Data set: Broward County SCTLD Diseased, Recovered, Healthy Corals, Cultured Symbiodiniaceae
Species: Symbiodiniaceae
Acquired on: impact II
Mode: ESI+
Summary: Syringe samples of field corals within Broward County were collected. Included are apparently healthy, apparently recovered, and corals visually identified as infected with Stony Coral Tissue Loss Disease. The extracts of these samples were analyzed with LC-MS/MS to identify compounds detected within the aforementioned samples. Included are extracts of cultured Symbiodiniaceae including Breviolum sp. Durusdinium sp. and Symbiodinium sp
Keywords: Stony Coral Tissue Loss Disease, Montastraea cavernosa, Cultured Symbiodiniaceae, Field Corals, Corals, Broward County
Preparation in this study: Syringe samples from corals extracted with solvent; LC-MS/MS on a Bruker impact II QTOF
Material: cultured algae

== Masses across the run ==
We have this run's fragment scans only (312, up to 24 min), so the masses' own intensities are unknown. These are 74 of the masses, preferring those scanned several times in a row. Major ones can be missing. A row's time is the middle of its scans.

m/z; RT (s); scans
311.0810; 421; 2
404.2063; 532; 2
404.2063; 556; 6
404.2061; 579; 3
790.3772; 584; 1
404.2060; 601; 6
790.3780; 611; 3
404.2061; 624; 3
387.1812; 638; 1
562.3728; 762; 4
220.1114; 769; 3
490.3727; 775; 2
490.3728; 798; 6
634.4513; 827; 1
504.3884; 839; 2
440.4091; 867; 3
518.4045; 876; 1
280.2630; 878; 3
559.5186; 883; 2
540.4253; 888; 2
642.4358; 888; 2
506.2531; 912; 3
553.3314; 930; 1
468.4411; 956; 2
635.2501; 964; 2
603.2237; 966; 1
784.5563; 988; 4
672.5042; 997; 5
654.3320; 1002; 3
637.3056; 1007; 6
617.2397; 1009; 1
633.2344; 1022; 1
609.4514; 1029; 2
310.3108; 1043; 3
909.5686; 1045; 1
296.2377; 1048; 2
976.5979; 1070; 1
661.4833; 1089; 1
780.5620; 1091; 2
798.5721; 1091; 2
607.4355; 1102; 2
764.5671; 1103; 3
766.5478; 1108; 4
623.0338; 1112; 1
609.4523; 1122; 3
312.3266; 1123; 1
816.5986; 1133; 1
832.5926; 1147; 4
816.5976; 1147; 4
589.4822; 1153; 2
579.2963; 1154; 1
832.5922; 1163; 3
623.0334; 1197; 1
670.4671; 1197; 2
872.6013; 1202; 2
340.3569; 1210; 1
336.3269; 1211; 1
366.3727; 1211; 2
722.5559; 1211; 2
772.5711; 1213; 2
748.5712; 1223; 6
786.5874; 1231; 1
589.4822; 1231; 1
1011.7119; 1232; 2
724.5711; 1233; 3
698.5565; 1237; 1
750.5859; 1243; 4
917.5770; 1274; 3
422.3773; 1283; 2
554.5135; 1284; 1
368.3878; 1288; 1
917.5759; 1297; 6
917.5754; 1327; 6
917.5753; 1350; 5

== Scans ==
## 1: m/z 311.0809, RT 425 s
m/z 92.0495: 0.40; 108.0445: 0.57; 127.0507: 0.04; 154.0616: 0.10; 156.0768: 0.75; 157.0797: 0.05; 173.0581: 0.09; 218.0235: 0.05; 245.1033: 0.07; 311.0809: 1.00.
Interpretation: Putatively Sulfadimethoxine (C12H14N4O4S, [M+H]+): c1cc(N)ccc1S(=O)(=O)Nc1cc(OC)nc(OC)n1. (Benzenoids / Benzene and substituted derivatives).
Peak formulas, by exact mass:
m/z 311.0809 C12H15N4O4S+ (precursor)
m/z 245.1033 C12H13N4O2+ (H2O2S lost)
m/z 218.0235 C6H8N3O4S+ from *S(=O)(=O)Nc1cc(OC)nc(OC)n1
m/z 156.0768 C6H10N3O2+ from *Nc1cc(OC)nc(OC)n1
m/z 154.0616 C6H8N3O2+ from *Nc1cc(OC)nc(OC)n1
m/z 127.0507 C5H7N2O2+
m/z 108.0445 C6H6NO+
m/z 92.0495 C6H6N+ from *c1ccc(N)cc1

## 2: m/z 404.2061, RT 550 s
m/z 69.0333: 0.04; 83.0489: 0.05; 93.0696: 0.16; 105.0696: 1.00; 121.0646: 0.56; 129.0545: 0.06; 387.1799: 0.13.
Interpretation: C22H30NO6+; most likely C22H26O6 as [M+NH4]+. No structure assigned. (p = 0.96).
Peak formulas, by exact mass:
m/z 387.1799 C22H27O6+ (NH3 lost)
m/z 129.0545 C6H9O3+
m/z 121.0646 C8H9O+
m/z 105.0696 C8H9+
m/z 93.0696 C7H9+
m/z 83.0489 C5H7O+
Possible structures for C22H26O6 [M+NH4]+ (probability):
47% Cc1ccc(C2OC3COC(c4ccc(C)cc4)OC3C(C(O)CO)O2)cc1
9% Cc1ccc(C2OCC(C(O)C(O)C3COC(c4ccc(C)cc4)O3)O2)cc1
4% Cc1ccccc1C1OC2COC(c3ccccc3C)OC2C(C(O)CO)O1
3% Cc1ccc(C2OCC(C3OC(c4ccc(C)cc4)OC3C(O)CO)O2)cc1
37% something else

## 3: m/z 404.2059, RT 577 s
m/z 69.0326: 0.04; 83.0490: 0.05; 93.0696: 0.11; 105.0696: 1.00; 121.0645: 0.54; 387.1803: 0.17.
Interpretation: C22H30NO6+; most likely C22H26O6 as [M+NH4]+. No structure assigned. (p = 0.95).
Peak formulas, by exact mass:
m/z 387.1803 C22H27O6+ (NH3 lost)
m/z 121.0645 C8H9O+
m/z 105.0696 C8H9+
m/z 93.0696 C7H9+
m/z 83.0490 C5H7O+
Possible structures for C22H26O6 [M+NH4]+ (probability):
47% Cc1ccc(C2OC3COC(c4ccc(C)cc4)OC3C(C(O)CO)O2)cc1
9% Cc1ccc(C2OCC(C(O)C(O)C3COC(c4ccc(C)cc4)O3)O2)cc1
4% Cc1ccccc1C1OC2COC(c3ccccc3C)OC2C(C(O)CO)O1
3% Cc1ccc(C2OCC(C3OC(c4ccc(C)cc4)OC3C(O)CO)O2)cc1
37% something else

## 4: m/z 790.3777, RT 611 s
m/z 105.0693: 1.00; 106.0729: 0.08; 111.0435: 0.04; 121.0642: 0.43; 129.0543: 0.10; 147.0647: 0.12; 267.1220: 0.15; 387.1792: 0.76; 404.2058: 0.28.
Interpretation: C44H56NO12+; most likely C22H26O6 as [2M+NH4]+. No structure assigned. Another ion of the same compound would help confirm this. (p = 0.88).
Peak formulas, by exact mass:
m/z 404.2058 C22H30NO6+
m/z 387.1792 C22H27O6+
m/z 267.1220 C14H19O5+
m/z 147.0647 C6H11O4+
m/z 129.0543 C6H9O3+
m/z 121.0642 C8H9O+
m/z 105.0693 C8H9+

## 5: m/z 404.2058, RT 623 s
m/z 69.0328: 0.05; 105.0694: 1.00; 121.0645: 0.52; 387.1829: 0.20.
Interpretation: C22H30NO6+; most likely C22H26O6 as [M+NH4]+. No structure assigned. (p = 0.94).
Peak formulas, by exact mass:
m/z 121.0645 C8H9O+
m/z 105.0694 C8H9+
m/z 69.0328 C4H5O+
Possible structures for C22H26O6 [M+NH4]+ (probability):
47% Cc1ccc(C2OC3COC(c4ccc(C)cc4)OC3C(C(O)CO)O2)cc1
9% Cc1ccc(C2OCC(C(O)C(O)C3COC(c4ccc(C)cc4)O3)O2)cc1
4% Cc1ccccc1C1OC2COC(c3ccccc3C)OC2C(C(O)CO)O1
3% Cc1ccc(C2OCC(C3OC(c4ccc(C)cc4)OC3C(O)CO)O2)cc1
37% something else

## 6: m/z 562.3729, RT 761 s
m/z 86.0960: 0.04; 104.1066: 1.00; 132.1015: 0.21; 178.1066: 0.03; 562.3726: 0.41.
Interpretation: Tentatively LDGCC 22:6, CCC=CCC=CCC=CCC=CCC=CCC=CCCC(=O)OCC(O)COC(OCC[N+](C)(C)C)C(=O)[O-] or a related isomer (C32H51NO7, [M+H]+). (p = 0.67). Likely class: Glycerolipids.
Peak formulas, by exact mass:
m/z 562.3726 C32H52NO7+ (precursor)
m/z 132.1015 C6H14NO2+
m/z 104.1066 C5H14NO+

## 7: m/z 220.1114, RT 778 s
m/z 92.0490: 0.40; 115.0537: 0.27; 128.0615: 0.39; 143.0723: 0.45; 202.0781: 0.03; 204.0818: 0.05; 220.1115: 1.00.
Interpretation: Likely N-phenyl-2H-naphthalen-1-imine, C1=Cc2ccccc2C(=Nc2ccccc2)C1 (C16H13N, [M+H]+). (p = 0.72). Likely class: Naphthalenes.
Peak formulas, by exact mass:
m/z 220.1115 C16H14N+ (precursor)
m/z 204.0818 C15H10N+ (CH4 lost)
m/z 115.0537 C9H7+
m/z 92.0490 C6H6N+
Possible structures for C16H13N [M+H]+ (probability):
72% N-phenyl-2H-naphthalen-1-imine, C1=Cc2ccccc2C(=Nc2ccccc2)C1
6% N-phenyl-1H-naphthalen-2-imine, C1=Cc2ccccc2CC1=Nc1ccccc1
22% something else

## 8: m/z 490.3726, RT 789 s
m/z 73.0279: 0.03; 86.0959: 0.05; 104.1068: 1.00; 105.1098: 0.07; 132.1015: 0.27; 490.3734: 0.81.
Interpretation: Likely LDGCC 16:0, CCCCCCCCCCCCCCCC(=O)OCC(O)COC(OCC[N+](C)(C)C)C(=O)[O-] or a close isomer (C26H51NO7, [M+H]+). (p = 0.84).
Peak formulas, by exact mass:
m/z 490.3734 C26H52NO7+ (precursor)
m/z 132.1015 C6H14NO2+
m/z 104.1068 C5H14NO+
m/z 86.0959 C5H12N+

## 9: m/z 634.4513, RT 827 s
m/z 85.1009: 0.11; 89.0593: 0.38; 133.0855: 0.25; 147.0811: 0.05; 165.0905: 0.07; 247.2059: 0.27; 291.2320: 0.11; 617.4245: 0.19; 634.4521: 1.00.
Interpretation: Formula C33H60O10, ion [M+NH4]+. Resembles Nonoxynol-9 (CCCCCCCCCc1ccc(OCCOCCOCCOCCOCCOCCOCCOCCOCCO)cc1) but not peak for peak; possibly an isomer. Belongs to Phenol ethers.
Peak formulas, by exact mass:
m/z 634.4521 C33H64NO10+ (precursor)
m/z 617.4245 C33H61O10+ (NH3 lost)
m/z 291.2320 C19H31O2+
m/z 247.2059 C17H27O+
m/z 165.0905 C10H13O2+
m/z 147.0811 C10H11O+
m/z 133.0855 C6H13O3+
m/z 89.0593 C4H9O2+
m/z 85.1009 C6H13+

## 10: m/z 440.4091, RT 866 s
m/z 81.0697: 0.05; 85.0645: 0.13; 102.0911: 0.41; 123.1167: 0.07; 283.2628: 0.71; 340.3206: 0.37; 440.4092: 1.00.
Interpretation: C27H54NO3+; most likely C27H53NO3 as [M+H]+. No structure assigned. (p = 0.95). Likely class: Fatty Acyls.
Peak formulas, by exact mass:
m/z 440.4092 C27H54NO3+ (precursor)
m/z 340.3206 C21H42NO2+
m/z 283.2628 C18H35O2+
m/z 123.1167 C9H15+
m/z 102.0911 C5H12NO+
m/z 85.0645 C5H9O+
m/z 81.0697 C6H9+
Possible structures for C27H53NO3 [M+H]+ (probability):
20% CCCCCCCCCCCCCCCC(=O)OCCN1C(C)(C)CC(O)CC1(C)C (in silico)
80% something else

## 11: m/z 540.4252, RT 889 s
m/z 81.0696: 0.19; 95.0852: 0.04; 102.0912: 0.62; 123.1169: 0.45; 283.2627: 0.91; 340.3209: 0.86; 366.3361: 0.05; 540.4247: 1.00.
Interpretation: C31H58NO6+; most likely C31H57NO6 as [M+H]+. No structure assigned. (p = 0.96). Likely class: Fatty Acyls.
Peak formulas, by exact mass:
m/z 540.4247 C31H58NO6+ (precursor)
m/z 366.3361 C23H44NO2+
m/z 340.3209 C21H42NO2+
m/z 283.2627 C18H35O2+
m/z 123.1169 C9H15+
m/z 102.0912 C5H12NO+
m/z 95.0852 C7H11+
m/z 81.0696 C6H9+
Possible structures for C31H57NO6 [M+H]+ (probability):
23% CCCCCCCCCCCCCCCC(=O)OCCN1C(C)(C)CC(OC(=O)CCC(=O)O)CC1(C)C (in silico)
77% something else

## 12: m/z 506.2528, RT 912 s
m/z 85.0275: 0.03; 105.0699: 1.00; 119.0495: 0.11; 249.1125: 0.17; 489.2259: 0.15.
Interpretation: C30H36NO6+; most likely C30H32O6 as [M+NH4]+. No structure assigned. (p = 0.88).
Peak formulas, by exact mass:
m/z 489.2259 C30H33O6+ (NH3 lost)
m/z 249.1125 C14H17O4+
m/z 119.0495 C8H7O+
m/z 105.0699 C8H9+
Possible structures for C30H32O6 [M+NH4]+ (probability):
11% Cc1ccc(C2OCC(C3OC(c4ccc(C)cc4)OC4COC(c5ccc(C)cc5)OC43)O2)cc1
89% something else

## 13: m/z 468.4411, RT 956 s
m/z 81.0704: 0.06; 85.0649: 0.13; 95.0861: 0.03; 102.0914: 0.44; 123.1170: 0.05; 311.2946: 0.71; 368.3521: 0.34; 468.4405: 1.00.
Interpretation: Likely CCCCCCCCCCCCCCCCCC(=O)OCCN1C(C)(C)CC(O)CC1(C)C or a close isomer (C29H57NO3, [M+H]+). (p = 0.71).
Peak formulas, by exact mass:
m/z 468.4405 C29H58NO3+ (precursor)
m/z 368.3521 C23H46NO2+
m/z 311.2946 C20H39O2+
m/z 123.1170 C9H15+
m/z 102.0914 C5H12NO+
m/z 85.0649 C5H9O+
m/z 81.0704 C6H9+

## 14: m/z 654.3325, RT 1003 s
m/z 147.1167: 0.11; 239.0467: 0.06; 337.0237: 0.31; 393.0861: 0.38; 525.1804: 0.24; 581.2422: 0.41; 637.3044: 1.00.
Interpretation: Tentatively CC(C)(C)c1ccc(OP2(=O)OCC3(CO2)COP(=O)(Oc2ccc(C(C)(C)C)cc2C(C)(C)C)OC3)c(C(C)(C)C)c1 (C33H50O8P2, [M+NH4]+). (p = 0.66). Likely class: Organic phosphoric acids and derivatives.
Peak formulas, by exact mass:
m/z 637.3044 C33H51O8P2+ (NH3 lost)
m/z 581.2422 C29H43O8P2+ (C4H11N lost)
m/z 525.1804 C25H35O8P2+
m/z 393.0861 C15H23O8P2+
m/z 147.1167 C11H15+
Possible structures for C33H50O8P2 [M+NH4]+ (probability):
66% CC(C)(C)c1ccc(OP2(=O)OCC3(CO2)COP(=O)(Oc2ccc(C(C)(C)C)cc2C(C)(C)C)OC3)c(C(C)(C)C)c1
34% something else

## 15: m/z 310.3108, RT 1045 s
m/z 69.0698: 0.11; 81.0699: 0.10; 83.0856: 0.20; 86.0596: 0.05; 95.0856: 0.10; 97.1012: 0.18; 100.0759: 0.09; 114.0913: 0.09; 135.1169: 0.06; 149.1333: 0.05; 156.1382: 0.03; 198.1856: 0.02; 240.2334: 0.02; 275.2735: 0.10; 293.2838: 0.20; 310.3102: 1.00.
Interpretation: C20H40NO+; most likely C20H39NO as [M+H]+. No structure assigned. (p = 0.84).
Peak formulas, by exact mass:
m/z 310.3102 C20H40NO+ (precursor)
m/z 293.2838 C20H37O+ (NH3 lost)
m/z 275.2735 C20H35+ (H2O + NH3 lost)
m/z 240.2334 C15H30NO+ (C5H10 lost)
m/z 198.1856 C12H24NO+
m/z 156.1382 C9H18NO+
m/z 149.1333 C11H17+
m/z 135.1169 C10H15+
m/z 114.0913 C6H12NO+
m/z 100.0759 C5H10NO+
m/z 97.1012 C7H13+
m/z 95.0856 C7H11+
m/z 86.0596 C4H8NO+
m/z 83.0856 C6H11+
m/z 81.0699 C6H9+
m/z 69.0698 C5H9+

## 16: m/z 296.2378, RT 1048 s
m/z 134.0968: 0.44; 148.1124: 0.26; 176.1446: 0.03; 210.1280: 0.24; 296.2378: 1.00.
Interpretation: C21H30N+; most likely C21H29N as [M+H]+. No structure assigned. (p = 0.95).
Peak formulas, by exact mass:
m/z 296.2378 C21H30N+ (precursor)
m/z 210.1280 C15H16N+ (C6H14 lost)
m/z 148.1124 C10H14N+
m/z 134.0968 C9H12N+

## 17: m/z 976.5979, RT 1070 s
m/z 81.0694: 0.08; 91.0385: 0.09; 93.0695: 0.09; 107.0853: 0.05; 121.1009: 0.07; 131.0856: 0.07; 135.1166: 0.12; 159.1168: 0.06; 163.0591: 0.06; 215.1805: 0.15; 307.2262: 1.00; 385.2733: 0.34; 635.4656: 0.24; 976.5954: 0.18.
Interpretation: Lipid: DGDG 16:3_22:6 (C53H82O15, [M+NH4]+).
Peak formulas, by exact mass:
m/z 976.5954 C53H86NO15+ (precursor)
m/z 635.4656 C41H63O5+
m/z 385.2733 C25H37O3+
m/z 307.2262 C19H31O3+
m/z 215.1805 C16H23+
m/z 163.0591 C6H11O5+
m/z 159.1168 C12H15+
m/z 135.1166 C10H15+
m/z 131.0856 C10H11+
m/z 121.1009 C9H13+
m/z 107.0853 C8H11+
m/z 93.0695 C7H9+
m/z 91.0385 C3H7O3+
m/z 81.0694 C6H9+

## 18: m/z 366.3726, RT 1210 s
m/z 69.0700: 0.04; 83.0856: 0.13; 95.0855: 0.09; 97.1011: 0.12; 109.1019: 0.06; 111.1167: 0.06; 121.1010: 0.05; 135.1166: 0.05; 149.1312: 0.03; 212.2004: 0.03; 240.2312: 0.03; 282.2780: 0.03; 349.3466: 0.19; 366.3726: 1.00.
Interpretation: C24H48NO+; most likely C24H47NO as [M+H]+. No structure assigned. (p = 0.93).
Peak formulas, by exact mass:
m/z 366.3726 C24H48NO+ (precursor)
m/z 349.3466 C24H45O+ (NH3 lost)
m/z 282.2780 C18H36NO+ (C6H12 lost)
m/z 240.2312 C15H30NO+
m/z 212.2004 C13H26NO+
m/z 149.1312 C11H17+
m/z 135.1166 C10H15+
m/z 121.1010 C9H13+
m/z 111.1167 C8H15+
m/z 109.1019 C8H13+
m/z 97.1011 C7H13+
m/z 95.0855 C7H11+
m/z 83.0856 C6H11+
m/z 69.0700 C5H9+

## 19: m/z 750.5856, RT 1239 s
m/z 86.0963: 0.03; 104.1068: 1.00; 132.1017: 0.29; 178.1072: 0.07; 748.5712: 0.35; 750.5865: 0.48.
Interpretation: C44H80NO8+; most likely C44H79NO8 as [M+H]+. No structure assigned. (p = 0.84). Likely class: Glycerolipids.
Peak formulas, by exact mass:
m/z 750.5865 C44H80NO8+ (precursor)
m/z 178.1072 C7H16NO4+
m/z 132.1017 C6H14NO2+
m/z 104.1068 C5H14NO+

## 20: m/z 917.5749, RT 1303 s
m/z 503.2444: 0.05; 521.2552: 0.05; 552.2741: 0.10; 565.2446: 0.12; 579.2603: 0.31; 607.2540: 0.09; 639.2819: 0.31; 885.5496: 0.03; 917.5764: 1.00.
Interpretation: Tentatively C=Cc1c(C)c2cc3nc(c4c5nc(cc6[nH]c(cc1[nH]2)c(C)c6CC)C(C)=C5C(=O)OC4(OC)C(=O)OC)C(CCC(=O)OCC=C(C)CCCC(C)CCCC(C)CCCC(C)C)C3C or a related isomer (C56H76N4O7, [M+H]+). (p = 0.51). Likely class: Tetrapyrroles and derivatives.
Peak formulas, by exact mass:
m/z 917.5764 C56H77N4O7+ (precursor)
m/z 885.5496 C55H73N4O6+ (CH4O lost)
m/z 639.2819 C36H39N4O7+
m/z 607.2540 C35H35N4O6+
m/z 579.2603 C34H35N4O5+
m/z 565.2446 C33H33N4O5+
m/z 552.2741 C35H38NO5+
Possible structures for C56H76N4O7 [M+H]+ (probability):
41% C=Cc1c(C)c2cc3nc(c4c5nc(cc6[nH]c(cc1[nH]2)c(C)c6CC)C(C)=C5C(=O)OC4(OC)C(=O)OC)C(CCC(=O)OCC=C(C)CCCC(C)CCCC(C)CCCC(C)C)C3C
27% C=Cc1c2[nH]c(c1C)C=C1N=C(C(=C(O)C(=O)OC)C3=NC(=CC4=NC(=C2)C(C)=C4CC)C(C)=C3C(=O)OC)C(CCC(=O)OCC=C(C)CCCC(C)CCCC(C)CCCC(C)C)C1C
32% something else

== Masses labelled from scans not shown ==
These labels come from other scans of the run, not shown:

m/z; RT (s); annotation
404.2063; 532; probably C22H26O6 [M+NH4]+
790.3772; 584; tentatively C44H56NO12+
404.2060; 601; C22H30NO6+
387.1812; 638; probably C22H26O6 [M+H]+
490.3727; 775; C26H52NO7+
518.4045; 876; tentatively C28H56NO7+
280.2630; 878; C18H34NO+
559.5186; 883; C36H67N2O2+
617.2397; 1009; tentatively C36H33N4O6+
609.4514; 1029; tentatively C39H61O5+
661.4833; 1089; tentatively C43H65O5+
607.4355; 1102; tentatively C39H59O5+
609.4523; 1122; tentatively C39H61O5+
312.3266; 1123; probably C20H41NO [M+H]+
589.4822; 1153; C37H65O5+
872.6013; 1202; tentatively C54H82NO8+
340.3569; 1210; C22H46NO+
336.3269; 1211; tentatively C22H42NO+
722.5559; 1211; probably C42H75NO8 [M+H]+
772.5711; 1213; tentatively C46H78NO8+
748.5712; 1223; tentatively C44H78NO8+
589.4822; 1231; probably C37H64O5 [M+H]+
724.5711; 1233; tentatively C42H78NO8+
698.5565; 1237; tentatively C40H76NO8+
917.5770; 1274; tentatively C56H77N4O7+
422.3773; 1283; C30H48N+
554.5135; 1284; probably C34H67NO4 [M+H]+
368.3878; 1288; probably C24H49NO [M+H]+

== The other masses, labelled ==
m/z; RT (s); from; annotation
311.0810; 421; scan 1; putatively Sulfadimethoxine, C12H14N4O4S [M+H]+, often an added standard
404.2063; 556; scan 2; probably C22H26O6 [M+NH4]+
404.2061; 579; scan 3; probably C22H26O6 [M+NH4]+
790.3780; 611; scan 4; probably C22H26O6 [2M+NH4]+
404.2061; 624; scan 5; probably C22H26O6 [M+NH4]+
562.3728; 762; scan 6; tentatively LDGCC 22:6 or an isomer, C32H51NO7 [M+H]+
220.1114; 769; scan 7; likely N-phenyl-2H-naphthalen-1-imine, C16H13N [M+H]+
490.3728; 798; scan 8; likely LDGCC 16:0 or an isomer, C26H51NO7 [M+H]+
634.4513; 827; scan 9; tentatively Nonoxynol-9 or an isomer, C33H60O10 [M+NH4]+, usually a lab contaminant
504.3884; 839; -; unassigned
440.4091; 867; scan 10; probably C27H53NO3 [M+H]+
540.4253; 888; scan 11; probably C31H57NO6 [M+H]+
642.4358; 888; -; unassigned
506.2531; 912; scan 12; probably C30H32O6 [M+NH4]+
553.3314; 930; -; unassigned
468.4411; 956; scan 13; likely CCCCCCCCCCCCCCCCCC(=O)OCCN1C(C)(C)CC(O)CC1(C)C or an isomer, C29H57NO3 [M+H]+, usually a lab contaminant
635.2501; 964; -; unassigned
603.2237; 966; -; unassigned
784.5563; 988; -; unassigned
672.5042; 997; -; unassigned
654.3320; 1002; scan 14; tentatively CC(C)(C)c1ccc(OP2(=O)OCC3(CO2)COP(=O)(Oc2ccc(C(C)(C)C)cc2C(C)(C)C)OC3)c(C(C)(C)C)c1, C33H50O8P2 [M+NH4]+, usually a lab contaminant
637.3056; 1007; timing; probably [M+H]+ of the molecule that gives 654.3320 (C33H50O8P2), usually a lab contaminant
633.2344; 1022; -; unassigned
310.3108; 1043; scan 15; probably C20H39NO [M+H]+
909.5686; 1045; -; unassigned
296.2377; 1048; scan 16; probably C21H29N [M+H]+
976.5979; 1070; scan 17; DGDG 16:3_22:6, C53H82O15 [M+NH4]+
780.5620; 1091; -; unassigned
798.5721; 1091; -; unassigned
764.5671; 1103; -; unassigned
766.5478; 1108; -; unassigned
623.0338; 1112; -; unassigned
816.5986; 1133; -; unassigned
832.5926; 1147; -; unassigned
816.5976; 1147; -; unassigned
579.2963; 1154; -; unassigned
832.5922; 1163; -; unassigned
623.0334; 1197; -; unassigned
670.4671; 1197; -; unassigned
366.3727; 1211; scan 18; probably C24H47NO [M+H]+
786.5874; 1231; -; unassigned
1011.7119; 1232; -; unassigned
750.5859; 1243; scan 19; probably C44H79NO8 [M+H]+
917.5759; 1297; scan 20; tentatively C=Cc1c(C)c2cc3nc(c4c5nc(cc6[nH]c(cc1[nH]2)c(C)c6CC)C(C)=C5C(=O)OC4(OC)C(=O)OC)C(CCC(=O)OCC=C(C)CCCC(C)CCCC(C)CCCC(C)C)C3C or an isomer, C56H76N4O7 [M+H]+
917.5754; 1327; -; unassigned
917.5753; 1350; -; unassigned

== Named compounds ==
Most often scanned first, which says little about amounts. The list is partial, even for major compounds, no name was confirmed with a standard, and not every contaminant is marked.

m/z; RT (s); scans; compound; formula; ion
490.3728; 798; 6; likely LDGCC 16:0 or an isomer; C26H51NO7; [M+H]+
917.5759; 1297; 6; tentatively C=Cc1c(C)c2cc3nc(c4c5nc(cc6[nH]c(cc1[nH]2)c(C)c6CC)C(C)=C5C(=O)OC4(OC)C(=O)OC)C(CCC(=O)OCC=C(C)CCCC(C)CCCC(C)CCCC(C)C)C3C or an isomer; C56H76N4O7; [M+H]+
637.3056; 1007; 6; tentatively CC(C)(C)c1ccc(OP2(=O)OCC3(CO2)COP(=O)(Oc2ccc(C(C)(C)C)cc2C(C)(C)C)OC3)c(C(C)(C)C)c1, usually a lab contaminant; C33H50O8P2; probably [M+H]+
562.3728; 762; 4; tentatively LDGCC 22:6 or an isomer; C32H51NO7; [M+H]+
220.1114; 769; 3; likely N-phenyl-2H-naphthalen-1-imine; C16H13N; [M+H]+
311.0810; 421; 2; putatively Sulfadimethoxine, often an added standard; C12H14N4O4S; [M+H]+
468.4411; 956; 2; likely CCCCCCCCCCCCCCCCCC(=O)OCCN1C(C)(C)CC(O)CC1(C)C or an isomer, usually a lab contaminant; C29H57NO3; [M+H]+
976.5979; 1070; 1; DGDG 16:3_22:6; C53H82O15; [M+NH4]+
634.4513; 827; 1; tentatively Nonoxynol-9 or an isomer, usually a lab contaminant; C33H60O10; [M+NH4]+